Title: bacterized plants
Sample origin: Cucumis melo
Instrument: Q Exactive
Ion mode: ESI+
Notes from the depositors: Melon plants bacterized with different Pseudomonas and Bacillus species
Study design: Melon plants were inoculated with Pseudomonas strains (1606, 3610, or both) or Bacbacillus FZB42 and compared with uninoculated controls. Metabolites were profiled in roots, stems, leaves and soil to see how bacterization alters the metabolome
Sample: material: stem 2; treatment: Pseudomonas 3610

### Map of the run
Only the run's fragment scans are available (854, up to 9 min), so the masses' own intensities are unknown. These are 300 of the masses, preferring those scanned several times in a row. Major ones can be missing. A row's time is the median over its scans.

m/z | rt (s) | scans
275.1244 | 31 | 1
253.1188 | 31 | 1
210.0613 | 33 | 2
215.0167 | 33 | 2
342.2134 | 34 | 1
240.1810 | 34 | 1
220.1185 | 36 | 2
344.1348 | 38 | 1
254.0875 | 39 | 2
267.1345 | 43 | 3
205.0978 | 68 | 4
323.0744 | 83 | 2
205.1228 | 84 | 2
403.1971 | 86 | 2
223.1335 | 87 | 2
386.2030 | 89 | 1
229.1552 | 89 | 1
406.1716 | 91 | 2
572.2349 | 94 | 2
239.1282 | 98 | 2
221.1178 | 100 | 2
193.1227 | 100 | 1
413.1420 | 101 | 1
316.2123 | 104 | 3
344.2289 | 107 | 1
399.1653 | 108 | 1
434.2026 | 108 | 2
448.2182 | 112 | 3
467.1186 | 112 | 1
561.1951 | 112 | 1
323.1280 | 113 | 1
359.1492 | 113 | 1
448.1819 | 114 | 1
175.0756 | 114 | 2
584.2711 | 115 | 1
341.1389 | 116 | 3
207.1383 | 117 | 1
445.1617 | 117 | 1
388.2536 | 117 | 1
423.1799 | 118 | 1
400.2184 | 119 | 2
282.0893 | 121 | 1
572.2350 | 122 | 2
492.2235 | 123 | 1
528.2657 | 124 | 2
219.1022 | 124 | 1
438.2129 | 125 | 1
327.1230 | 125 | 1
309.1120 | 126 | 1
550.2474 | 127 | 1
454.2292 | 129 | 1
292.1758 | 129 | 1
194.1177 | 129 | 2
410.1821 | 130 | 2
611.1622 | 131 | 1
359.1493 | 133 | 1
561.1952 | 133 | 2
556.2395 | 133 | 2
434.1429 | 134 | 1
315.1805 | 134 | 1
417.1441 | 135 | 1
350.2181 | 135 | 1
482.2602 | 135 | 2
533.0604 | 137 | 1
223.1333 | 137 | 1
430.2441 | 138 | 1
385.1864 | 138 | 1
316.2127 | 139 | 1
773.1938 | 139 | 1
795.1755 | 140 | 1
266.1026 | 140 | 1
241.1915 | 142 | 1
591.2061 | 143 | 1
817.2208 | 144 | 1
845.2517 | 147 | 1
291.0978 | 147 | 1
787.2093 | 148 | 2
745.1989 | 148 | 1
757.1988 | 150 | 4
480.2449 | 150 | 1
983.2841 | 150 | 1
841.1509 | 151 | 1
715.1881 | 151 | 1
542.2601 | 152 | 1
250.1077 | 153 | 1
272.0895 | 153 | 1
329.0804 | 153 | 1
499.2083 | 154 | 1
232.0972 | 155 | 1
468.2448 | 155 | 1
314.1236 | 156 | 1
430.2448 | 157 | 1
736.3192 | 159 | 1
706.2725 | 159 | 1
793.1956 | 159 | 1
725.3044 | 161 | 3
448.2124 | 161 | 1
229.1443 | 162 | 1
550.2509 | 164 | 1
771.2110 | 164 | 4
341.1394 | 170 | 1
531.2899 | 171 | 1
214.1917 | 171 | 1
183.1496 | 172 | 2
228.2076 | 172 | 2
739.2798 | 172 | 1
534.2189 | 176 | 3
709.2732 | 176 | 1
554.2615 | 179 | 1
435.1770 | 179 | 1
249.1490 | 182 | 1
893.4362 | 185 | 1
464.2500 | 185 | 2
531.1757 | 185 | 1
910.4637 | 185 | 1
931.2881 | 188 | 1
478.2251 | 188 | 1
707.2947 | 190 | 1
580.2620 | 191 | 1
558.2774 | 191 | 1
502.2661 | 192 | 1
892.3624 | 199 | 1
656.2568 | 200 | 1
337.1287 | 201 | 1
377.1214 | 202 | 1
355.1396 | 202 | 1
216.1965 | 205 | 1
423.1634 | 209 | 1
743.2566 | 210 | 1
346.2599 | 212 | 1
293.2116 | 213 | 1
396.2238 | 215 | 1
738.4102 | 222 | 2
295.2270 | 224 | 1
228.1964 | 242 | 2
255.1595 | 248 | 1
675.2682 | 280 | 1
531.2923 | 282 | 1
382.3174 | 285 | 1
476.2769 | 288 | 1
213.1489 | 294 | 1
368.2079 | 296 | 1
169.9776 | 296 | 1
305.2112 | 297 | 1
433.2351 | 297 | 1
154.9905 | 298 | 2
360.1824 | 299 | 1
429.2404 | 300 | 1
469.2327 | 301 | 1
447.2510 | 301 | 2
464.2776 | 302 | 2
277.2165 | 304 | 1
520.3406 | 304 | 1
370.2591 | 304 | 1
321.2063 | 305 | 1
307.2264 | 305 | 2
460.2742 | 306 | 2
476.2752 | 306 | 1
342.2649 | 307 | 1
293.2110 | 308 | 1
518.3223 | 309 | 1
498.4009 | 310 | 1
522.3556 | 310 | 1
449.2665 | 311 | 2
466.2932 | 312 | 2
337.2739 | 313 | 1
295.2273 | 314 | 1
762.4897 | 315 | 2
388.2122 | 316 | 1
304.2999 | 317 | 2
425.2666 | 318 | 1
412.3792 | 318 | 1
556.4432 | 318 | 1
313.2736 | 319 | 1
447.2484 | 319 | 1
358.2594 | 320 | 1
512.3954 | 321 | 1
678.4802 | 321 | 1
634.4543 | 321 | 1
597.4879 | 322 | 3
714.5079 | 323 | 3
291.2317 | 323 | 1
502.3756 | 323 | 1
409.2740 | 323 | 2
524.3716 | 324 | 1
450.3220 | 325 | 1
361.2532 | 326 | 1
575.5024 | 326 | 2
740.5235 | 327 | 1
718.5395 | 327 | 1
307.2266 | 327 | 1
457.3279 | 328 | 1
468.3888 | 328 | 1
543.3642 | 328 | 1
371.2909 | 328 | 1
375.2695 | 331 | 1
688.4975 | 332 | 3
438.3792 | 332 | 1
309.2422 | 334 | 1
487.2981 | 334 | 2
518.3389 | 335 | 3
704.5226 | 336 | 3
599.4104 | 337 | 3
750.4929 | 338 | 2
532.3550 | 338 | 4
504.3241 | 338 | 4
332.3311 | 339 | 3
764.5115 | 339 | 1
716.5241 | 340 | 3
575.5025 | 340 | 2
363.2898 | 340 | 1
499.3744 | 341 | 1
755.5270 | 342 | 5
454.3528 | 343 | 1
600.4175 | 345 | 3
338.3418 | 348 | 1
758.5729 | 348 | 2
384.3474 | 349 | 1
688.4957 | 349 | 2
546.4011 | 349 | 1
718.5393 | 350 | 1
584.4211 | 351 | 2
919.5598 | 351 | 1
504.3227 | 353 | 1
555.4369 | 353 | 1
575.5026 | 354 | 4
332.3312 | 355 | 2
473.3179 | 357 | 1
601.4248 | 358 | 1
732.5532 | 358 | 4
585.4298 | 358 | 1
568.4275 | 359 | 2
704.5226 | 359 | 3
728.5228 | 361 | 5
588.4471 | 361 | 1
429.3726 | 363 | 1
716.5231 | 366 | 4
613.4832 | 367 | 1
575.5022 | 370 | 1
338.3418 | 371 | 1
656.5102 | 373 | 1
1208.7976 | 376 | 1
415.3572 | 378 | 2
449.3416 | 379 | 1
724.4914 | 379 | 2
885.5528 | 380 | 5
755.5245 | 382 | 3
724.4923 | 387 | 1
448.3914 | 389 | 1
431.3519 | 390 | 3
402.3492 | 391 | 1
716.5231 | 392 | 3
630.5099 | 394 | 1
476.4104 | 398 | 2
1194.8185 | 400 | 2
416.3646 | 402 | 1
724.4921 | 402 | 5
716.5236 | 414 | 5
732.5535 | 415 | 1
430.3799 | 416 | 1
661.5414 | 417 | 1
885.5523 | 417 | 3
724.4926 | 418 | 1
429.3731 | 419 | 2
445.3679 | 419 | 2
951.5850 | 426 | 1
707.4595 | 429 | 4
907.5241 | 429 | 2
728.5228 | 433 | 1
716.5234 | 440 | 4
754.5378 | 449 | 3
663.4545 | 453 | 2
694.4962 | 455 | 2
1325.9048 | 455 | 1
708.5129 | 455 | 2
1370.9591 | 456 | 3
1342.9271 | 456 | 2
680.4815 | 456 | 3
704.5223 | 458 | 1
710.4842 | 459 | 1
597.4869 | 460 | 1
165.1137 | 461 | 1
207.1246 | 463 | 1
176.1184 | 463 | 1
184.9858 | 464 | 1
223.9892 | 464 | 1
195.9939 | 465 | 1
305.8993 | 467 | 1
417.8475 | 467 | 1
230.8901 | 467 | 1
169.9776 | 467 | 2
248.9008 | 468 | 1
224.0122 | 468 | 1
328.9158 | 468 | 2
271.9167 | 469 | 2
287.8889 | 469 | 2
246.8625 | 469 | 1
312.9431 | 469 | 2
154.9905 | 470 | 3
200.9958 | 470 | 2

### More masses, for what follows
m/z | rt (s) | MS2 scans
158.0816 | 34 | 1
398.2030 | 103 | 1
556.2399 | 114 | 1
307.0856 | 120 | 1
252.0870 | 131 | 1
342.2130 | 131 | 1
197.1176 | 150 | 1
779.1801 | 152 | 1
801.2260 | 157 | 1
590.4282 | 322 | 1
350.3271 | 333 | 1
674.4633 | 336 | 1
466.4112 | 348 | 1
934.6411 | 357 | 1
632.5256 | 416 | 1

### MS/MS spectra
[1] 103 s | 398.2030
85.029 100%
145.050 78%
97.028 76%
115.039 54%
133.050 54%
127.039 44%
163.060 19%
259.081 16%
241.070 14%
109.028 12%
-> Tentatively C=C(C)CCOC1OC(COC2OCC(O)C(O)C2O)C(O)C(O)C1O or a related isomer (C16H28O10, [M+NH4]+). (p = 0.52). Class: Fatty Acyls.
Peak formulas, by exact mass:
- m/z 85.029 C4H5O2+
- m/z 97.028 C5H5O2+
- m/z 109.028 C6H5O2+
- m/z 115.039 C5H7O3+
- m/z 127.039 C6H7O3+
- m/z 133.050 C5H9O4+
- m/z 145.050 C6H9O4+
- m/z 163.060 C6H11O5+
Candidates for C16H28O10 [M+NH4]+, with the chance of each:
- C=C(C)CCOC1OC(COC2OCC(O)C(O)C2O)C(O)C(O)C1O 0.08
- C=C(C)CCOC1OC(COC2OC(CO)C(O)C2O)C(O)C(O)C1O 0.05
- CCC=CCOC1OC(COC2OCC(O)C(O)C2O)C(O)C(O)C1O 0.05
- none of these 0.82

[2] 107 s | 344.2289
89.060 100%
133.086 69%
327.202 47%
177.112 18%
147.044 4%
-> Best structure, with high confidence: heptaethylene glycol, OCCOCCOCCOCCOCCOCCOCCO (C14H30O8, [M+NH4]+). (p = 0.96). Class: Organooxygen compounds.
Peak formulas, by exact mass:
- m/z 89.060 C4H9O2+ from *CCOCCO
- m/z 133.086 C6H13O3+ from *CCOCCOCCO
- m/z 147.044 C9H7O2+
- m/z 177.112 C8H17O4+ from *CCOCCOCCOCCO
- m/z 327.202 C14H31O8+ (loss of NH3)
Candidates for C14H30O8 [M+NH4]+, with the chance of each:
- heptaethylene glycol, OCCOCCOCCOCCOCCOCCOCCO 0.96
- none of these 0.04

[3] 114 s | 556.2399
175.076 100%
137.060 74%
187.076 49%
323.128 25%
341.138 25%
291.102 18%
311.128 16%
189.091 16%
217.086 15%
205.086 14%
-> Level 2: C26H34O12 | [M+NH4]+ | COc1cc(C(O)C2COC(c3ccc(OC4OC(CO)C(O)C(O)C4O)c(OC)c3)C2CO)ccc1O The spectrum does not separate it from olivil 4-O-glucopyranoside (COc1cc(CC2(O)COC(c3ccc(OC4OC(CO)C(O)C(O)C4O)c(OC)c3)C2CO)ccc1O). Belongs to Lignan glycosides.
Peak formulas, by exact mass:
- m/z 137.060 C8H9O2+
- m/z 175.076 C11H11O2+
- m/z 187.076 C12H11O2+
- m/z 189.091 C12H13O2+
- m/z 205.086 C12H13O3+
- m/z 217.086 C13H13O3+
- m/z 291.102 C19H15O3+

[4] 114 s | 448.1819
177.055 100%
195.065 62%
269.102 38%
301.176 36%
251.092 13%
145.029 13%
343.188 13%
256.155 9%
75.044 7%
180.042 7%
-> Tentatively COc1cc(C=CC(=O)OCC(CO)OC2OC(CO)C(O)C(O)C2O)ccc1O or a related isomer (C19H26O11, [M+NH4]+). (p = 0.50).
Peak formulas, by exact mass:
- m/z 75.044 C3H7O2+
- m/z 145.029 C9H5O2+
- m/z 177.055 C10H9O3+
- m/z 195.065 C10H11O4+
- m/z 251.092 C13H15O5+
- m/z 256.155 C13H22NO4+
- m/z 269.102 C13H17O6+

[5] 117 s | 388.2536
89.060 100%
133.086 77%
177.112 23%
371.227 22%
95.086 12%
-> [M+NH4]+ of C16H34O9, probably Octaethylene glycol, OCCOCCOCCOCCOCCOCCOCCOCCO. (p = 0.89). Class: Organooxygen compounds.
Peak formulas, by exact mass:
- m/z 89.060 C4H9O2+ from *CCOCCO
- m/z 95.086 C7H11+
- m/z 133.086 C6H13O3+ from *CCOCCOCCO
- m/z 177.112 C8H17O4+ from *CCOCCOCCOCCO
- m/z 371.227 C16H35O9+ (loss of NH3)
Candidates for C16H34O9 [M+NH4]+, with the chance of each:
- Octaethylene glycol, OCCOCCOCCOCCOCCOCCOCCOCCO 0.89
- none of these 0.11

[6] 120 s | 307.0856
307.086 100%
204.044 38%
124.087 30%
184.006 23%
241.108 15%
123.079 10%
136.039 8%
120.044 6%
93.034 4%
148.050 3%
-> [M+H]+ of C13H14N4O3S, probably Cc1cc(C)nc(NS(=O)(=O)c2ccc(NC=O)cc2)n1. (p = 0.73). Class: Benzene and substituted derivatives.
Peak formulas, by exact mass:
- m/z 93.034 C6H5O+
- m/z 120.044 C7H6NO+ from *c1ccc(NC=O)cc1
- m/z 123.079 C6H9N3+•
- m/z 124.087 C6H10N3+ from *Nc1nc(C)cc(C)n1
- m/z 136.039 C7H6NO2+
- m/z 148.050 C7H6N3O+
- m/z 184.006 C7H6NO3S+ from *S(=O)(=O)c1ccc(NC=O)cc1
- m/z 204.044 C6H10N3O3S+
- m/z 241.108 C13H13N4O+ (loss of H2O2S)
- m/z 307.086 C13H15N4O3S+ precursor
Candidates for C13H14N4O3S [M+H]+, with the chance of each:
- Cc1cc(C)nc(NS(=O)(=O)c2ccc(NC=O)cc2)n1 0.73
- none of these 0.27

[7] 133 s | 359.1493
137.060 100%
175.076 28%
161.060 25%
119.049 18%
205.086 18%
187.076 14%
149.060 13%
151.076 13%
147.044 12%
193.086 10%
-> [M+H-H2O]+ of C20H24O7; best candidate, uncertain: COc1cc(C(O)C(CO)Oc2ccc(C=CCO)cc2OC)ccc1O. (p = 0.59).
Peak formulas, by exact mass:
- m/z 119.049 C8H7O+
- m/z 137.060 C8H9O2+
- m/z 147.044 C9H7O2+
- m/z 149.060 C9H9O2+
- m/z 151.076 C9H11O2+
- m/z 161.060 C10H9O2+
- m/z 175.076 C11H11O2+
- m/z 187.076 C12H11O2+
- m/z 193.086 C11H13O3+
- m/z 205.086 C12H13O3+
Candidates for C20H24O7 [M+H-H2O]+, with the chance of each:
- COc1cc(C(O)C(CO)Oc2ccc(C=CCO)cc2OC)ccc1O 0.59
- none of these 0.41

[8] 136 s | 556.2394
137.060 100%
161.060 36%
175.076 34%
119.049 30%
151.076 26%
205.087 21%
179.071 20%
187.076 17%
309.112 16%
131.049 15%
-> Tentatively COc1cc(C(OC2OC(CO)C(O)C(O)C2O)C(CO)Oc2ccc(C=CCO)cc2OC)ccc1O or a related isomer (C26H34O12, [M+NH4]+). (p = 0.53).
Peak formulas, by exact mass:
- m/z 119.049 C8H7O+
- m/z 131.049 C9H7O+
- m/z 137.060 C8H9O2+
- m/z 151.076 C9H11O2+
- m/z 161.060 C10H9O2+
- m/z 175.076 C11H11O2+
- m/z 179.071 C10H11O3+
- m/z 187.076 C12H11O2+
- m/z 205.087 C12H13O3+

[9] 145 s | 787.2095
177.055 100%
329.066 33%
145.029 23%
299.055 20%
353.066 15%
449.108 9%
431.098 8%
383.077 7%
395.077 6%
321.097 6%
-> COc1cc(C=CC(=O)OCC2OC(OC3C(c4c(O)cc5oc(-c6ccc(O)c(O)c6)cc(=O)c5c4O)OC(CO)C(O)C3O)C(O)C(O)C2O)ccc1O or a close isomer (C37H38O19, [M+H]+). (p = 0.99). Class: Flavonoids.
Peak formulas, by exact mass:
- m/z 145.029 C9H5O2+
- m/z 177.055 C10H9O3+
- m/z 299.055 C16H11O6+
- m/z 321.097 C16H17O7+
- m/z 329.066 C17H13O7+
- m/z 353.066 C19H13O7+
- m/z 383.077 C20H15O8+
- m/z 395.077 C21H15O8+
- m/z 431.098 C21H19O10+
- m/z 449.108 C21H21O11+
Candidates for C37H38O19 [M+H]+, with the chance of each:
- COc1cc(C=CC(=O)OCC2OC(OC3C(c4c(O)cc5oc(-c6ccc(O)c(O)c6)cc(=O)c5c4O)OC(CO)C(O)C3O)C(O)C(O)C2O)ccc1O 0.19
- 7-O-(6-feruoylglucosyl)isoorientin, COc1cc(C=CC(=O)OCC2OC(Oc3cc4oc(-c5ccc(O)c(O)c5)cc(=O)c4c(O)c3C3OC(CO)C(O)C(O)C3O)C(O)C(O)C2O)ccc1O 0.08
- none of these 0.73

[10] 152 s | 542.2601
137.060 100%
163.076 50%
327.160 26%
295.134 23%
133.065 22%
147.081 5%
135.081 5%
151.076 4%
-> Tentatively Secoisolariciresinol monoglucoside, COc1cc(CC(CO)C(COC2OC(CO)C(O)C(O)C2O)Cc2ccc(O)c(OC)c2)ccc1O or a related isomer (C26H36O11, [M+NH4]+). (p = 0.53). Class: Lignan glycosides.
Peak formulas, by exact mass:
- m/z 133.065 C9H9O+
- m/z 135.081 C9H11O+
- m/z 137.060 C8H9O2+
- m/z 147.081 C10H11O+
- m/z 151.076 C9H11O2+
- m/z 163.076 C10H11O2+
- m/z 295.134 C19H19O3+

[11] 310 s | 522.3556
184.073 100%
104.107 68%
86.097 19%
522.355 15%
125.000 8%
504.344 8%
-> Fragments are those of a lysophosphatidylcholine. Mass fits LPC 18:1, C26H52NO7P, as [M+H]+.
Peak formulas, by exact mass:
- m/z 86.097 C5H12N+
- m/z 104.107 C5H14NO+
- m/z 125.000 C2H6O4P+
- m/z 184.073 C5H15NO4P+
- m/z 504.344 C26H51NO6P+ (loss of H2O)
- m/z 522.355 C26H53NO7P+ precursor

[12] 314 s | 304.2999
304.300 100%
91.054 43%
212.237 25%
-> Benzododecinium, CCCCCCCCCCCC[N+](C)(C)Cc1ccccc1 or a close isomer (C21H38N, [M]+). (p = 0.97). Class: Benzene and substituted derivatives.
Peak formulas, by exact mass:
- m/z 91.054 C7H7+
- m/z 212.237 C14H30N+ (loss of C7H8)
- m/z 304.300 C21H38N+ precursor

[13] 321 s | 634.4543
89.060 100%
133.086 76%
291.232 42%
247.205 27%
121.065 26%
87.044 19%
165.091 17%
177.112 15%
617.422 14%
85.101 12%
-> [M+NH4]+ of Nonoxynol-9 (C33H60O10); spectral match. CCCCCCCCCc1ccc(OCCOCCOCCOCCOCCOCCOCCOCCOCCO)cc1. Compound class: Phenol ethers.
Peak formulas, by exact mass:
- m/z 85.101 C6H13+ from *CCCCCC
- m/z 87.044 C4H7O2+
- m/z 89.060 C4H9O2+ from *CCOCCO
- m/z 121.065 C8H9O+
- m/z 133.086 C6H13O3+ from *CCOCCOCCO
- m/z 165.091 C10H13O2+
- m/z 177.112 C8H17O4+ from *CCOCCOCCOCCO
- m/z 247.205 C17H27O+ from *CCOc1ccc(CCCCCCCCC)cc1
- m/z 291.232 C19H31O2+ from *CCOCCOc1ccc(CCCCCCCCC)cc1

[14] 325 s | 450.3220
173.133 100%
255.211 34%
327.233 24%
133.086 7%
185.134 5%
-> [M+NH4]+ of C26H40O5, probably CC(C)c1ccc2c(c1)CCC1C(C)(C(=O)OCCOCCOCCO)CCCC21C. (p = 0.75). Class: Prenol lipids.
Peak formulas, by exact mass:
- m/z 173.133 C13H17+
- m/z 255.211 C19H27+ from *C1(C)CCCC2(C)c3ccc(C(C)C)cc3CCC12
Candidates for C26H40O5 [M+NH4]+, with the chance of each:
- CC(C)c1ccc2c(c1)CCC1C(C)(C(=O)OCCOCCOCCO)CCCC21C 0.75
- none of these 0.25

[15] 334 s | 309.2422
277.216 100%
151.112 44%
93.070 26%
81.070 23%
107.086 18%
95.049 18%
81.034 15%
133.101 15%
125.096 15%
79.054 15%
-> Likely the lipid FA 18:3;O methyl ester (C19H32O3, [M+H]+). (p = 0.75).
Peak formulas, by exact mass:
- m/z 79.054 C6H7+
- m/z 81.034 C5H5O+
- m/z 81.070 C6H9+
- m/z 93.070 C7H9+
- m/z 95.049 C6H7O+
- m/z 107.086 C8H11+
- m/z 125.096 C8H13O+
- m/z 133.101 C10H13+
- m/z 151.112 C10H15O+
- m/z 277.216 C18H29O2+ (loss of CH4O)

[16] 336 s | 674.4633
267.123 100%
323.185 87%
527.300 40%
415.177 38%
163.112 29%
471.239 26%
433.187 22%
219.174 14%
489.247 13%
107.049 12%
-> [M+NH4]+ of C39H60O8, probably CC(C)(C)c1cc(CCC(=O)OCC(CO)(CO)COC(=O)CCc2cc(C(C)(C)C)c(O)c(C(C)(C)C)c2)cc(C(C)(C)C)c1O. (p = 0.77). Class: Benzene and substituted derivatives.
Peak formulas, by exact mass:
- m/z 107.049 C7H7O+ hydroxybenzyl
- m/z 163.112 C11H15O+
- m/z 219.174 C15H23O+ from *Cc1cc(C(C)(C)C)c(O)c(C(C)(C)C)c1
- m/z 267.123 C14H19O5+
- m/z 323.185 C18H27O5+
- m/z 433.187 C23H29O8+
- m/z 489.247 C27H37O8+
Candidates for C39H60O8 [M+NH4]+, with the chance of each:
- CC(C)(C)c1cc(CCC(=O)OCC(CO)(CO)COC(=O)CCc2cc(C(C)(C)C)c(O)c(C(C)(C)C)c2)cc(C(C)(C)C)c1O 0.77
- none of these 0.23

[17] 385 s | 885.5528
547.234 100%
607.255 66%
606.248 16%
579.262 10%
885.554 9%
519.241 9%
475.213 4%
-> Tentatively Pheophytin-b, C=Cc1c(C)c2cc3nc(c4c5[nH]c(cc6nc(cc1[nH]2)C(C=O)=C6CC)c(C)c5C(=O)C4C(=O)OC)C(CCC(=O)OCC=C(C)CCCC(C)CCCC(C)CCCC(C)C)C3C or a related isomer (C55H72N4O6, [M+H]+). (p = 0.66). Class: Tetrapyrroles and derivatives.
Peak formulas, by exact mass:
- m/z 519.241 C32H31N4O3+
- m/z 547.234 C33H31N4O4+
- m/z 579.262 C34H35N4O5+
- m/z 606.248 C35H34N4O6+•
- m/z 607.255 C35H35N4O6+
- m/z 885.554 C55H73N4O6+ precursor

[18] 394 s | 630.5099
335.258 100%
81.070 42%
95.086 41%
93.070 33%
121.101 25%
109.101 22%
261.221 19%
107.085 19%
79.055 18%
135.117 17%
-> Level 3: DG 18:3_18:3 | C39H64O5 | [M+NH4]+. Double-bond positions are not determined.
Peak formulas, by exact mass:
- m/z 79.055 C6H7+
- m/z 81.070 C6H9+
- m/z 93.070 C7H9+
- m/z 95.086 C7H11+
- m/z 107.085 C8H11+
- m/z 109.101 C8H13+
- m/z 121.101 C9H13+
- m/z 135.117 C10H15+
- m/z 261.221 C18H29O+
- m/z 335.258 C21H35O3+

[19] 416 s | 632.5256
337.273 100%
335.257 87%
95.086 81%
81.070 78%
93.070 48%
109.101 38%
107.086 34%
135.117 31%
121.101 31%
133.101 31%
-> Level 3: DG 18:2_18:3 | C39H66O5 | [M+NH4]+.
Peak formulas, by exact mass:
- m/z 81.070 C6H9+
- m/z 93.070 C7H9+
- m/z 95.086 C7H11+
- m/z 107.086 C8H11+
- m/z 109.101 C8H13+
- m/z 121.101 C9H13+
- m/z 133.101 C10H13+
- m/z 135.117 C10H15+
- m/z 335.257 C21H35O3+
- m/z 337.273 C21H37O3+

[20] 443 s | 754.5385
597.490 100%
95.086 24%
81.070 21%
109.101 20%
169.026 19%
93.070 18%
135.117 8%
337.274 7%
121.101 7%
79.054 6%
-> Likely the lipid PA 39:5 (C42H73O8P, [M+NH4]+). (p = 0.81).
Peak formulas, by exact mass:
- m/z 79.054 C6H7+
- m/z 81.070 C6H9+
- m/z 93.070 C7H9+
- m/z 95.086 C7H11+
- m/z 109.101 C8H13+
- m/z 121.101 C9H13+
- m/z 135.117 C10H15+
- m/z 169.026 C4H10O5P+
- m/z 337.274 C21H37O3+
- m/z 597.490 C39H65O4+

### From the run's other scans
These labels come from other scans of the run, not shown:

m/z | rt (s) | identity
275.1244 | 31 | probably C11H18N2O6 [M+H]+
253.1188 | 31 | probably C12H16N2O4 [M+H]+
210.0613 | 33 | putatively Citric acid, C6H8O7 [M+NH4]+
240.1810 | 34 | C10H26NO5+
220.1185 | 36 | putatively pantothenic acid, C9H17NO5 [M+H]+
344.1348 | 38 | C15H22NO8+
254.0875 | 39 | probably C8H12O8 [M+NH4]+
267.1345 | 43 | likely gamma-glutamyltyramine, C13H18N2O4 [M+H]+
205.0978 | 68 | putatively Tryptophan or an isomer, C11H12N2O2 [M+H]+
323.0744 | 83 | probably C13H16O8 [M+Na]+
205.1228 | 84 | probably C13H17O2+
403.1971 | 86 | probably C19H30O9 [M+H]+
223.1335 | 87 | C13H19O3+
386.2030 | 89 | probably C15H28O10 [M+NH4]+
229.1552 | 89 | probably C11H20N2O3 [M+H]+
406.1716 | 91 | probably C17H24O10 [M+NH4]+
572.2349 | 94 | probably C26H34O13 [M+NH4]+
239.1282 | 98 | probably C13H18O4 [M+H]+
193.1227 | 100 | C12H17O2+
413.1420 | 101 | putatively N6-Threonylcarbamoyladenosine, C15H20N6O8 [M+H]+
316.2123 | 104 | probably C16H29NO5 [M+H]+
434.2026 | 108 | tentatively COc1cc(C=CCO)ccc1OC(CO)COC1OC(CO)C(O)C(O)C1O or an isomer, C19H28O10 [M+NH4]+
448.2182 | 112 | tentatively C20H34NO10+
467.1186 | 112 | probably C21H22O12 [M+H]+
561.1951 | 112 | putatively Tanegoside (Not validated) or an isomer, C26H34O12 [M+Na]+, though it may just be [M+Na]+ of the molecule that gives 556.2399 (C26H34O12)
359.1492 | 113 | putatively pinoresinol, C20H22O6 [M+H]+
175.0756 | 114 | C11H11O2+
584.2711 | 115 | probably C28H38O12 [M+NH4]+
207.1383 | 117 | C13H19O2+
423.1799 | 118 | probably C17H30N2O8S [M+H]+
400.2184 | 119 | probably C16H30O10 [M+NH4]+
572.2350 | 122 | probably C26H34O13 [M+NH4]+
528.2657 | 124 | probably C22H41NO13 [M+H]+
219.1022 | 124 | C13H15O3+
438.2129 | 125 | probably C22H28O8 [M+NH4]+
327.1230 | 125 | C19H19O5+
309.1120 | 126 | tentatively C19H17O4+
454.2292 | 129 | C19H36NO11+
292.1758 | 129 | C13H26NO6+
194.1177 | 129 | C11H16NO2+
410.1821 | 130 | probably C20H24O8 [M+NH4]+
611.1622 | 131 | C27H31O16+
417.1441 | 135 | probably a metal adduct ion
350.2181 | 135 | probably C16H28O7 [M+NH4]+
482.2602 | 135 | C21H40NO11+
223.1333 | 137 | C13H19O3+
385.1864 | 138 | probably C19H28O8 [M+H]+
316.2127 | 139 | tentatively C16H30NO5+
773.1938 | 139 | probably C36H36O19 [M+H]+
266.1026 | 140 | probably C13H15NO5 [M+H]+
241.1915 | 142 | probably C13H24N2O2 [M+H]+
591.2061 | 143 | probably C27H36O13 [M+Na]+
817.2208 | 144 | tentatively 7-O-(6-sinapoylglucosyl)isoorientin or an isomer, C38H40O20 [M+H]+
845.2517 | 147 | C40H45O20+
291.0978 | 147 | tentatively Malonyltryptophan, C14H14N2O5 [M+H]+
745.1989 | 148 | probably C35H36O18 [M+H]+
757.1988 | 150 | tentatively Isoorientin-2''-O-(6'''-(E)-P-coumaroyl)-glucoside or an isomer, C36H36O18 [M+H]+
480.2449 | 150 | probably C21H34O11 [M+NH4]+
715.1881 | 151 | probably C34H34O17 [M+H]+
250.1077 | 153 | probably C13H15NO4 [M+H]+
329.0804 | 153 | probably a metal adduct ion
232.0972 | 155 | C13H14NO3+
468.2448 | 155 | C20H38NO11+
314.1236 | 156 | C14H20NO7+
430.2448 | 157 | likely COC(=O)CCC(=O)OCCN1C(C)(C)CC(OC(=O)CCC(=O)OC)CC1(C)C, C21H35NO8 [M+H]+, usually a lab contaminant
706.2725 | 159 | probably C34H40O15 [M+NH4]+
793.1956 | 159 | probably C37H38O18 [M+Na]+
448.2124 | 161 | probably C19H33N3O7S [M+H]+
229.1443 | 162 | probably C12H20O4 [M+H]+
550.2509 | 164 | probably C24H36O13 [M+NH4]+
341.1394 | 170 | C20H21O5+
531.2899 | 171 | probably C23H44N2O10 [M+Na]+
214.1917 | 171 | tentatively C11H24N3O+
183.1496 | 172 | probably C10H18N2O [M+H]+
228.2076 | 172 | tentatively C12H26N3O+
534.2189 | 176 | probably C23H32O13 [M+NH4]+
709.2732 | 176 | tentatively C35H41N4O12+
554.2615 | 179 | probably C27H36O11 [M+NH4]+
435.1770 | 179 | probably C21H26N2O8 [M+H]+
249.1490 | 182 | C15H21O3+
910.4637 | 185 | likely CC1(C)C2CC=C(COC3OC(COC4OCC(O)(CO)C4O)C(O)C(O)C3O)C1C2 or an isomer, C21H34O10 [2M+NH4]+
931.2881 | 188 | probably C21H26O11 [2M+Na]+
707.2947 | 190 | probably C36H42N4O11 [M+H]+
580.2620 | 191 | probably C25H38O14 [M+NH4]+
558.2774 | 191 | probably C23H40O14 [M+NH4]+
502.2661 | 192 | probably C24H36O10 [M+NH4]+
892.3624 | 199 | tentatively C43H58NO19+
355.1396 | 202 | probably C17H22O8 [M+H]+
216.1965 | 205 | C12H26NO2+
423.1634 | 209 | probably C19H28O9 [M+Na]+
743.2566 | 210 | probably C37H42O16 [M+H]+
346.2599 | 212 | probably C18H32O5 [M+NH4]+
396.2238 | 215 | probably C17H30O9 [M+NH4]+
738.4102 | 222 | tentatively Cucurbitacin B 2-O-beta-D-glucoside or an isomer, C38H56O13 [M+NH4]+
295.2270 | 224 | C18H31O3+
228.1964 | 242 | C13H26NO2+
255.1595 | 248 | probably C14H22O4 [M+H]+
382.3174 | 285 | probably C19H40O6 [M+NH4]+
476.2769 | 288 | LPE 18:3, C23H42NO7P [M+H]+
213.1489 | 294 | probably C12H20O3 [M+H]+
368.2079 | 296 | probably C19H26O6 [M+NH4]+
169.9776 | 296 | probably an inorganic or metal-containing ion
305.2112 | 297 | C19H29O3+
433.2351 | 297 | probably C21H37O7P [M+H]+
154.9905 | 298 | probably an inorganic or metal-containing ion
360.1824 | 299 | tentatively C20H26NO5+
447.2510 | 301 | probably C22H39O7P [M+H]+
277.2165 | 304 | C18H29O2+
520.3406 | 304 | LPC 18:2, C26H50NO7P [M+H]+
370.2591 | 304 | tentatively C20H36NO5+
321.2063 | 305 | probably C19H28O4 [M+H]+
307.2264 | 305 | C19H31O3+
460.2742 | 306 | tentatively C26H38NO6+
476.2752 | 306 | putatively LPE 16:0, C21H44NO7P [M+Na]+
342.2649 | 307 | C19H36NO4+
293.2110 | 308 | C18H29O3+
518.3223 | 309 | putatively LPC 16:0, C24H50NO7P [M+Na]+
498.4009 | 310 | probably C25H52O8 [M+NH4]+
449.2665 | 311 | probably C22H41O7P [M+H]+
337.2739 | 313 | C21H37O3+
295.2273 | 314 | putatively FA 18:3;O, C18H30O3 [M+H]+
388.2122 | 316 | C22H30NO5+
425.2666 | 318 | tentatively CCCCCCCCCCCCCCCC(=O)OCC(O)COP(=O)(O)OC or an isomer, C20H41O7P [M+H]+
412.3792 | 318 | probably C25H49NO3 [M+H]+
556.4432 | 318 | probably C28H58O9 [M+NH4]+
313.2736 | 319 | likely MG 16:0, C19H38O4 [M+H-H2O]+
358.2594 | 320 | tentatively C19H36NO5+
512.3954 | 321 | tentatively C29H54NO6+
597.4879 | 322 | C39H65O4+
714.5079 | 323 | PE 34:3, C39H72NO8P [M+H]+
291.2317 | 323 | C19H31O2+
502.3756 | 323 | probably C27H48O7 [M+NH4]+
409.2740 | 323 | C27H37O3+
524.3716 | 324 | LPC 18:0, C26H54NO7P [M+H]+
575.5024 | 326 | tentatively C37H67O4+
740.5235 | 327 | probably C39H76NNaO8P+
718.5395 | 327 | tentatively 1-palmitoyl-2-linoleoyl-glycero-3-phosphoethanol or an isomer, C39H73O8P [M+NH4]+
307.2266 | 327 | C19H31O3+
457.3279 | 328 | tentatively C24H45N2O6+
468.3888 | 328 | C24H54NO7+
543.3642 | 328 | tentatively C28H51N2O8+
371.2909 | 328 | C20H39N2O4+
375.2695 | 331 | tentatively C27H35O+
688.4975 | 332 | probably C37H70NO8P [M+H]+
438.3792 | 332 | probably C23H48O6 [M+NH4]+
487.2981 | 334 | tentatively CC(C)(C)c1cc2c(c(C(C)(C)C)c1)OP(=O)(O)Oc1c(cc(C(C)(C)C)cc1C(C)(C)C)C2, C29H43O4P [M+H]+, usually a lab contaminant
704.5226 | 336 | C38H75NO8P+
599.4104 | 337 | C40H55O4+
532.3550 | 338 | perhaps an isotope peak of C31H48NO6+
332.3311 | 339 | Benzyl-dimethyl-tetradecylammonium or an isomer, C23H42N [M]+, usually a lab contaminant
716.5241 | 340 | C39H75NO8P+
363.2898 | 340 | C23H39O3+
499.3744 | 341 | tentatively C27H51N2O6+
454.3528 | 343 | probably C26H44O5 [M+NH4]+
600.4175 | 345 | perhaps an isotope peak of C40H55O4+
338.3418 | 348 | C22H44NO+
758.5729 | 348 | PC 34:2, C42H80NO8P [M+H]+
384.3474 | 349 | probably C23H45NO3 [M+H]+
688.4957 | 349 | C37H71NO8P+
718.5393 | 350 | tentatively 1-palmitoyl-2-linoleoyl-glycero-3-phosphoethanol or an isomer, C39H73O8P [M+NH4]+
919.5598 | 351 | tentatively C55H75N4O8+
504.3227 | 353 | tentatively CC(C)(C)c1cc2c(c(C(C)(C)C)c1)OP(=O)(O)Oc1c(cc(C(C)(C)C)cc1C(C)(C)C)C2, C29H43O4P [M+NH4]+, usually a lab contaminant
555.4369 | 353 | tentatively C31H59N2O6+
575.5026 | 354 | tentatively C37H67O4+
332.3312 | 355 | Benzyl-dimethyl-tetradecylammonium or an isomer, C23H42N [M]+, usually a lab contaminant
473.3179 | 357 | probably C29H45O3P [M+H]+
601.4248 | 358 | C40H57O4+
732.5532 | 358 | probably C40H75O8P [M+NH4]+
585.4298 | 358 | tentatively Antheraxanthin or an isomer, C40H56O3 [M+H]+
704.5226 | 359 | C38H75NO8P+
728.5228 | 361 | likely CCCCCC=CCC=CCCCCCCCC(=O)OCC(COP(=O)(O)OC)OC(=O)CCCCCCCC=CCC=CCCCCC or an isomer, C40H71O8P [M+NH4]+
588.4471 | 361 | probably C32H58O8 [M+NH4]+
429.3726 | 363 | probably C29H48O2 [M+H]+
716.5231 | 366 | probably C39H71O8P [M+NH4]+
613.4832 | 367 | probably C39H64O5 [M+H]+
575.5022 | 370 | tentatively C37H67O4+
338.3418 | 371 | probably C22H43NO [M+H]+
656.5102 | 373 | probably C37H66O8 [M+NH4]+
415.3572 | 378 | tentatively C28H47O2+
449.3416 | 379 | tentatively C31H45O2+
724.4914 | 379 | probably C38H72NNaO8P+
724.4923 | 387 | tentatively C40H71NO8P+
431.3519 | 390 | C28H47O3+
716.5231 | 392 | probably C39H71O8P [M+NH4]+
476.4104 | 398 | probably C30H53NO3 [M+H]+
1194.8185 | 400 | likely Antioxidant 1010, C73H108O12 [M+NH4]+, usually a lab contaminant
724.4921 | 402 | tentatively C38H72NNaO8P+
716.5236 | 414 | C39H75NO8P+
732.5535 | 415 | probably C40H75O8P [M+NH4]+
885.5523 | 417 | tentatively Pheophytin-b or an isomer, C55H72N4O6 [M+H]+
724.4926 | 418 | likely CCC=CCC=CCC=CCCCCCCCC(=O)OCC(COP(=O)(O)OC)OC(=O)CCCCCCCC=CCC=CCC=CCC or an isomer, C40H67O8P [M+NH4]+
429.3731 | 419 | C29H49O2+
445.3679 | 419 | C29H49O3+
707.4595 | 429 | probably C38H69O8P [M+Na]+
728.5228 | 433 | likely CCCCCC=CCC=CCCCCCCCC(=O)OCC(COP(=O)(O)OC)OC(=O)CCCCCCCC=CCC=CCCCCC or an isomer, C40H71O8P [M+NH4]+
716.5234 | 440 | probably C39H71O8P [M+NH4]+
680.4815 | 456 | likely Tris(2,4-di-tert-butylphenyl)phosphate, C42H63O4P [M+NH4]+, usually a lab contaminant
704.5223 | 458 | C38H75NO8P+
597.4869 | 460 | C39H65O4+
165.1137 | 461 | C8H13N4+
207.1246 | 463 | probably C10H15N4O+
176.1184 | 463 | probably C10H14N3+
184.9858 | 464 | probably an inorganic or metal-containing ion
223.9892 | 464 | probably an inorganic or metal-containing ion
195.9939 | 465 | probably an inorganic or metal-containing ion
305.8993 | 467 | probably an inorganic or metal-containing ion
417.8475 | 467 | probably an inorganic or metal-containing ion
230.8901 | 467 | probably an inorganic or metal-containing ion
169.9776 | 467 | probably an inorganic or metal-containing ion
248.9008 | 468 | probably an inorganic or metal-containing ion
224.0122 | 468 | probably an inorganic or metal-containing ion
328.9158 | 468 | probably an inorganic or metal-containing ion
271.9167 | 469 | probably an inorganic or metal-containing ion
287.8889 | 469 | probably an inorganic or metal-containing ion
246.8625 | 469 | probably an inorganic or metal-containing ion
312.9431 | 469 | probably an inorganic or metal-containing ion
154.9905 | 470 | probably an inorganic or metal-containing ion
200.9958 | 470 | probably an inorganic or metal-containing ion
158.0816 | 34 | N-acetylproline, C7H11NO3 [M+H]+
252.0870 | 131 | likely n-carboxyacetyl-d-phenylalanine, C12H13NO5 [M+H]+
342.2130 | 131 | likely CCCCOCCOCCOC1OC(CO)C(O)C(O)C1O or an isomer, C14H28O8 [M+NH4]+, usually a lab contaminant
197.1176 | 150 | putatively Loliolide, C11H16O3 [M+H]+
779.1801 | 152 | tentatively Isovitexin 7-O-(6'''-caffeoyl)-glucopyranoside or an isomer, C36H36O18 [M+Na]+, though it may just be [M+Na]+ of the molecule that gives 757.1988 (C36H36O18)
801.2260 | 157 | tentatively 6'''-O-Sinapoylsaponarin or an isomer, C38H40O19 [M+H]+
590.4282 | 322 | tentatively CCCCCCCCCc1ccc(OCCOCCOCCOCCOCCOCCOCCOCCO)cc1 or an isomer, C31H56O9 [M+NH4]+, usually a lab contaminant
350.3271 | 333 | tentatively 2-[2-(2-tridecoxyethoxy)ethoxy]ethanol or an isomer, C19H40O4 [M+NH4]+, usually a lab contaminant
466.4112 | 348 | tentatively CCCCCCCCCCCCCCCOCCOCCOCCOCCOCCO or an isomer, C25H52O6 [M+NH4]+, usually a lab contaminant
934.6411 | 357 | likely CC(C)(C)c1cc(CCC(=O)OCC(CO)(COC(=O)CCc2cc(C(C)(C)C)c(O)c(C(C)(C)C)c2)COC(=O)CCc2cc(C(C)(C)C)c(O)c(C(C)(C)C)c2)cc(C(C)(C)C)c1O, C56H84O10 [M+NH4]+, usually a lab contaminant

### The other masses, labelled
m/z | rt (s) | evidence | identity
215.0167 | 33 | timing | probably [M+Na]+ of the molecule that gives 210.0613 (putatively Citric acid)
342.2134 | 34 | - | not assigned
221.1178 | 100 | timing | probably [M+H-H2O]+ of the molecule that gives 239.1282 (C13H18O4)
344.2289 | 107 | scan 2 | heptaethylene glycol, C14H30O8 [M+NH4]+, usually a lab contaminant
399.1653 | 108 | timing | probably [M+H-H2O]+ of the molecule that gives 434.2026 (tentatively COc1cc(C=CCO)ccc1OC(CO)COC1OC(CO)C(O)C(O)C1O or an isomer)
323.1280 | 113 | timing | probably [M+H-2H2O]+ of the molecule that gives 359.1492 (putatively pinoresinol)
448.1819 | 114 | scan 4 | tentatively COc1cc(C=CC(=O)OCC(CO)OC2OC(CO)C(O)C(O)C2O)ccc1O or an isomer, C19H26O11 [M+NH4]+
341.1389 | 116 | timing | probably [M+H-H2O]+ of the molecule that gives 359.1492 (putatively pinoresinol)
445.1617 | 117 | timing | probably [M+Na]+ of the molecule that gives 423.1799 (C17H30N2O8S)
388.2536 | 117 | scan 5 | likely Octaethylene glycol, C16H34O9 [M+NH4]+, usually a lab contaminant
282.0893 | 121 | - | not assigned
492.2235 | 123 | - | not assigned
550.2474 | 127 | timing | probably [M+Na]+ of the molecule that gives 528.2657 (C22H41NO13)
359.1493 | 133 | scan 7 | tentatively COc1cc(C(O)C(CO)Oc2ccc(C=CCO)cc2OC)ccc1O, C20H24O7 [M+H-H2O]+
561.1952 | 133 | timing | probably [M+Na]+ of the molecule that gives 556.2395 (C26H34O12)
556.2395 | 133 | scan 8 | tentatively COc1cc(C(OC2OC(CO)C(O)C(O)C2O)C(CO)Oc2ccc(C=CCO)cc2OC)ccc1O or an isomer, C26H34O12 [M+NH4]+
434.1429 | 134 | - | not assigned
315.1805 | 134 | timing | probably [M+H-H2O]+ of the molecule that gives 350.2181 (C16H28O7)
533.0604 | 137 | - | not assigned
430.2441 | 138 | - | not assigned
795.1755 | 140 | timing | probably [M+Na]+ of the molecule that gives 773.1938 (C36H36O19)
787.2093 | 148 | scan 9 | COc1cc(C=CC(=O)OCC2OC(OC3C(c4c(O)cc5oc(-c6ccc(O)c(O)c6)cc(=O)c5c4O)OC(CO)C(O)C3O)C(O)C(O)C2O)ccc1O or an isomer, C37H38O19 [M+H]+
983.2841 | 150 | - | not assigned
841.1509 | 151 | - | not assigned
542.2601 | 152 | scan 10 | tentatively Secoisolariciresinol monoglucoside or an isomer, C26H36O11 [M+NH4]+
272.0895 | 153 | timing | probably [M+Na]+ of the molecule that gives 250.1077 (C13H15NO4)
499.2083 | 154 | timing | probably [2M+H]+ of the molecule that gives 250.1077 (C13H15NO4)
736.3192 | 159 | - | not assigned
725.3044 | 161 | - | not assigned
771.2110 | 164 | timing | probably [M+H]+ of the molecule that gives 793.1956 (C37H38O18)
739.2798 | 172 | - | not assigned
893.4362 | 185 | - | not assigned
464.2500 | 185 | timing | probably [M+NH4]+ of the molecule that gives 910.4637 (C21H34O10)
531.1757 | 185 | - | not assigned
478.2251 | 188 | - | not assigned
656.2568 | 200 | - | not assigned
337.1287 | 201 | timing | probably [M+H-H2O]+ of the molecule that gives 355.1396 (C17H22O8)
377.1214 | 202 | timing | probably [M+Na]+ of the molecule that gives 355.1396 (C17H22O8)
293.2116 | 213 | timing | probably [M+H-2H2O]+ of the molecule that gives 346.2599 (C18H32O5)
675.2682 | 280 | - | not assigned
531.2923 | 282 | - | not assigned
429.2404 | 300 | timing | probably [M+H-H2O]+ of the molecule that gives 447.2510 (C22H39O7P)
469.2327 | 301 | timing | probably [M+Na]+ of the molecule that gives 447.2510 (C22H39O7P)
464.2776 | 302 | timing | probably [M+NH4]+ of the molecule that gives 447.2510 (C22H39O7P)
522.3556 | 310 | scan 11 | LPC 18:1, C26H52NO7P [M+H]+
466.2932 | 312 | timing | probably [M+NH4]+ of the molecule that gives 449.2665 (C22H41O7P)
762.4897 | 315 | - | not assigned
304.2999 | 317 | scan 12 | Benzododecinium or an isomer, C21H38N [M]+, usually a lab contaminant
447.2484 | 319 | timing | probably [M+Na]+ of the molecule that gives 425.2666 (tentatively CCCCCCCCCCCCCCCC(=O)OCC(O)COP(=O)(O)OC or an isomer)
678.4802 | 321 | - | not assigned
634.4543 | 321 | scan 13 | putatively Nonoxynol-9, C33H60O10 [M+NH4]+, usually a lab contaminant
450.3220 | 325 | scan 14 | likely CC(C)c1ccc2c(c1)CCC1C(C)(C(=O)OCCOCCOCCO)CCCC21C, C26H40O5 [M+NH4]+, usually a lab contaminant
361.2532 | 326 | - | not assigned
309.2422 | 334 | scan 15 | likely FA 18:3;O methyl ester, C19H32O3 [M+H]+
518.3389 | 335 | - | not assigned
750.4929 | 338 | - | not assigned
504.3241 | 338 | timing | probably [M+NH4]+ of the molecule that gives 487.2981 (C29H43O4P), usually a lab contaminant
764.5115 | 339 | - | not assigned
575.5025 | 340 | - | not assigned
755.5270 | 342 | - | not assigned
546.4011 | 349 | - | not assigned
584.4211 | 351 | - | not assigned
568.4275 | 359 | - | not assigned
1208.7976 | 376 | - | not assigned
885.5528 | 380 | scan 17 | tentatively Pheophytin-b or an isomer, C55H72N4O6 [M+H]+
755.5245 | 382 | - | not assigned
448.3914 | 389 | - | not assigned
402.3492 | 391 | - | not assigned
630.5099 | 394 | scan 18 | DG 18:3_18:3, C39H64O5 [M+NH4]+
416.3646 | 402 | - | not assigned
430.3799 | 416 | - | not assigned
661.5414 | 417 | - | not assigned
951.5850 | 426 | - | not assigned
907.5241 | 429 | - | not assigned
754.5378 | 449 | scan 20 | likely PA 39:5, C42H73O8P [M+NH4]+
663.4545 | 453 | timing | probably [M+H]+ of the molecule that gives 680.4815 (likely Tris(2,4-di-tert-butylphenyl)phosphate), usually a lab contaminant
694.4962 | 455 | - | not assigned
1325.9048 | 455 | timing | probably [2M+H]+ of the molecule that gives 680.4815 (likely Tris(2,4-di-tert-butylphenyl)phosphate), usually a lab contaminant
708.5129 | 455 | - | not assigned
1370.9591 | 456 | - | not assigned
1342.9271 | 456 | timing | probably [2M+NH4]+ of the molecule that gives 680.4815 (likely Tris(2,4-di-tert-butylphenyl)phosphate), usually a lab contaminant
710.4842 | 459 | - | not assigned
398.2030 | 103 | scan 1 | tentatively C=C(C)CCOC1OC(COC2OCC(O)C(O)C2O)C(O)C(O)C1O or an isomer, C16H28O10 [M+NH4]+
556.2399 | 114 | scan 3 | putatively COc1cc(C(O)C2COC(c3ccc(OC4OC(CO)C(O)C(O)C4O)c(OC)c3)C2CO)ccc1O or an isomer, C26H34O12 [M+NH4]+
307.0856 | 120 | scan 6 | likely Cc1cc(C)nc(NS(=O)(=O)c2ccc(NC=O)cc2)n1, C13H14N4O3S [M+H]+
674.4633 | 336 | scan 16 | likely CC(C)(C)c1cc(CCC(=O)OCC(CO)(CO)COC(=O)CCc2cc(C(C)(C)C)c(O)c(C(C)(C)C)c2)cc(C(C)(C)C)c1O, C39H60O8 [M+NH4]+, usually a lab contaminant
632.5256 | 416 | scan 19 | DG 18:2_18:3, C39H66O5 [M+NH4]+

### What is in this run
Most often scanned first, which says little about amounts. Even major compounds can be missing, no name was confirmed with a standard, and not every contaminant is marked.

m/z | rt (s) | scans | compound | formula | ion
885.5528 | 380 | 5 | tentatively Pheophytin-b or an isomer | C55H72N4O6 | [M+H]+
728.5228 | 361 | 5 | likely CCCCCC=CCC=CCCCCCCCC(=O)OCC(COP(=O)(O)OC)OC(=O)CCCCCCCC=CCC=CCCCCC or an isomer | C40H71O8P | [M+NH4]+
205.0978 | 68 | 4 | putatively Tryptophan or an isomer | C11H12N2O2 | [M+H]+
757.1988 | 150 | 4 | tentatively Isoorientin-2''-O-(6'''-(E)-P-coumaroyl)-glucoside or an isomer | C36H36O18 | [M+H]+
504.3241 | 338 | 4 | tentatively CC(C)(C)c1cc2c(c(C(C)(C)C)c1)OP(=O)(O)Oc1c(cc(C(C)(C)C)cc1C(C)(C)C)C2, usually a lab contaminant | C29H43O4P | probably [M+NH4]+
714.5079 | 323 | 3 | PE 34:3 | C39H72NO8P | [M+H]+
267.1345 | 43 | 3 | likely gamma-glutamyltyramine | C13H18N2O4 | [M+H]+
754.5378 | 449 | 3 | likely PA 39:5 | C42H73O8P | [M+NH4]+
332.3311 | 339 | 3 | Benzyl-dimethyl-tetradecylammonium or an isomer, usually a lab contaminant | C23H42N | [M]+
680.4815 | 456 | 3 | likely Tris(2,4-di-tert-butylphenyl)phosphate, usually a lab contaminant | C42H63O4P | [M+NH4]+
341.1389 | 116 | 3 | putatively pinoresinol | C20H22O6 | probably [M+H-H2O]+
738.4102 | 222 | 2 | tentatively Cucurbitacin B 2-O-beta-D-glucoside or an isomer | C38H56O13 | [M+NH4]+
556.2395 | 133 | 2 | tentatively COc1cc(C(OC2OC(CO)C(O)C(O)C2O)C(CO)Oc2ccc(C=CCO)cc2OC)ccc1O or an isomer | C26H34O12 | [M+NH4]+
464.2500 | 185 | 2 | likely CC1(C)C2CC=C(COC3OC(COC4OCC(O)(CO)C4O)C(O)C(O)C3O)C1C2 or an isomer | C21H34O10 | probably [M+NH4]+
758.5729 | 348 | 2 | PC 34:2 | C42H80NO8P | [M+H]+
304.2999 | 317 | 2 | Benzododecinium or an isomer, usually a lab contaminant | C21H38N | [M]+
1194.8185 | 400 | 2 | likely Antioxidant 1010, usually a lab contaminant | C73H108O12 | [M+NH4]+
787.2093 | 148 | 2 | COc1cc(C=CC(=O)OCC2OC(OC3C(c4c(O)cc5oc(-c6ccc(O)c(O)c6)cc(=O)c5c4O)OC(CO)C(O)C3O)C(O)C(O)C2O)ccc1O or an isomer | C37H38O19 | [M+H]+
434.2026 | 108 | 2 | tentatively COc1cc(C=CCO)ccc1OC(CO)COC1OC(CO)C(O)C(O)C1O or an isomer | C19H28O10 | [M+NH4]+
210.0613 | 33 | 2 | putatively Citric acid | C6H8O7 | [M+NH4]+
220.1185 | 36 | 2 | putatively pantothenic acid | C9H17NO5 | [M+H]+
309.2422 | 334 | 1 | likely FA 18:3;O methyl ester | C19H32O3 | [M+H]+
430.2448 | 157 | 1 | likely COC(=O)CCC(=O)OCCN1C(C)(C)CC(OC(=O)CCC(=O)OC)CC1(C)C, usually a lab contaminant | C21H35NO8 | [M+H]+
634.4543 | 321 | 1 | putatively Nonoxynol-9, usually a lab contaminant | C33H60O10 | [M+NH4]+
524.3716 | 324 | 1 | LPC 18:0 | C26H54NO7P | [M+H]+
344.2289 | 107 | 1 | heptaethylene glycol, usually a lab contaminant | C14H30O8 | [M+NH4]+
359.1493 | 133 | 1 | tentatively COc1cc(C(O)C(CO)Oc2ccc(C=CCO)cc2OC)ccc1O | C20H24O7 | [M+H-H2O]+
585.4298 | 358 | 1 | tentatively Antheraxanthin or an isomer | C40H56O3 | [M+H]+
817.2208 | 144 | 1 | tentatively 7-O-(6-sinapoylglucosyl)isoorientin or an isomer | C38H40O20 | [M+H]+
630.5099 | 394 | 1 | DG 18:3_18:3 | C39H64O5 | [M+NH4]+
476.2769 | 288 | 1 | LPE 18:3 | C23H42NO7P | [M+H]+
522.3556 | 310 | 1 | LPC 18:1 | C26H52NO7P | [M+H]+
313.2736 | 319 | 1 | likely MG 16:0 | C19H38O4 | [M+H-H2O]+
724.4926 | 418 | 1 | likely CCC=CCC=CCC=CCCCCCCCC(=O)OCC(COP(=O)(O)OC)OC(=O)CCCCCCCC=CCC=CCC=CCC or an isomer | C40H67O8P | [M+NH4]+
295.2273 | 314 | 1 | putatively FA 18:3;O | C18H30O3 | [M+H]+
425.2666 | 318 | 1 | tentatively CCCCCCCCCCCCCCCC(=O)OCC(O)COP(=O)(O)OC or an isomer | C20H41O7P | [M+H]+
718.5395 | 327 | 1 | tentatively 1-palmitoyl-2-linoleoyl-glycero-3-phosphoethanol or an isomer | C39H73O8P | [M+NH4]+
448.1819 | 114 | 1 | tentatively COc1cc(C=CC(=O)OCC(CO)OC2OC(CO)C(O)C(O)C2O)ccc1O or an isomer | C19H26O11 | [M+NH4]+
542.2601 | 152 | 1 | tentatively Secoisolariciresinol monoglucoside or an isomer | C26H36O11 | [M+NH4]+
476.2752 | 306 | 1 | putatively LPE 16:0 | C21H44NO7P | [M+Na]+
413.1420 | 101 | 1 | putatively N6-Threonylcarbamoyladenosine | C15H20N6O8 | [M+H]+
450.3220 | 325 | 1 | likely CC(C)c1ccc2c(c1)CCC1C(C)(C(=O)OCCOCCOCCO)CCCC21C, usually a lab contaminant | C26H40O5 | [M+NH4]+
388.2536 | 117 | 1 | likely Octaethylene glycol, usually a lab contaminant | C16H34O9 | [M+NH4]+
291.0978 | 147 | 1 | tentatively Malonyltryptophan | C14H14N2O5 | [M+H]+
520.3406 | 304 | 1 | LPC 18:2 | C26H50NO7P | [M+H]+
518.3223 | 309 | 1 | putatively LPC 16:0 | C24H50NO7P | [M+Na]+
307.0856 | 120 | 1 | likely Cc1cc(C)nc(NS(=O)(=O)c2ccc(NC=O)cc2)n1 | C13H14N4O3S | [M+H]+
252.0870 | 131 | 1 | likely n-carboxyacetyl-d-phenylalanine | C12H13NO5 | [M+H]+
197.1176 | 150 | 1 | putatively Loliolide | C11H16O3 | [M+H]+
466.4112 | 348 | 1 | tentatively CCCCCCCCCCCCCCCOCCOCCOCCOCCOCCO or an isomer, usually a lab contaminant | C25H52O6 | [M+NH4]+
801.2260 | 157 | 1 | tentatively 6'''-O-Sinapoylsaponarin or an isomer | C38H40O19 | [M+H]+
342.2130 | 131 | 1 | likely CCCCOCCOCCOC1OC(CO)C(O)C(O)C1O or an isomer, usually a lab contaminant | C14H28O8 | [M+NH4]+
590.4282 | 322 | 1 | tentatively CCCCCCCCCc1ccc(OCCOCCOCCOCCOCCOCCOCCOCCO)cc1 or an isomer, usually a lab contaminant | C31H56O9 | [M+NH4]+
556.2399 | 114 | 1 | putatively COc1cc(C(O)C2COC(c3ccc(OC4OC(CO)C(O)C(O)C4O)c(OC)c3)C2CO)ccc1O or an isomer | C26H34O12 | [M+NH4]+
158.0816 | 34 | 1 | N-acetylproline | C7H11NO3 | [M+H]+
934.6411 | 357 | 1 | likely CC(C)(C)c1cc(CCC(=O)OCC(CO)(COC(=O)CCc2cc(C(C)(C)C)c(O)c(C(C)(C)C)c2)COC(=O)CCc2cc(C(C)(C)C)c(O)c(C(C)(C)C)c2)cc(C(C)(C)C)c1O, usually a lab contaminant | C56H84O10 | [M+NH4]+
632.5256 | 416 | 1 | DG 18:2_18:3 | C39H66O5 | [M+NH4]+
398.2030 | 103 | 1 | tentatively C=C(C)CCOC1OC(COC2OCC(O)C(O)C2O)C(O)C(O)C1O or an isomer | C16H28O10 | [M+NH4]+
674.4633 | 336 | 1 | likely CC(C)(C)c1cc(CCC(=O)OCC(CO)(CO)COC(=O)CCc2cc(C(C)(C)C)c(O)c(C(C)(C)C)c2)cc(C(C)(C)C)c1O, usually a lab contaminant | C39H60O8 | [M+NH4]+
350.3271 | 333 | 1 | tentatively 2-[2-(2-tridecoxyethoxy)ethoxy]ethanol or an isomer, usually a lab contaminant | C19H40O4 | [M+NH4]+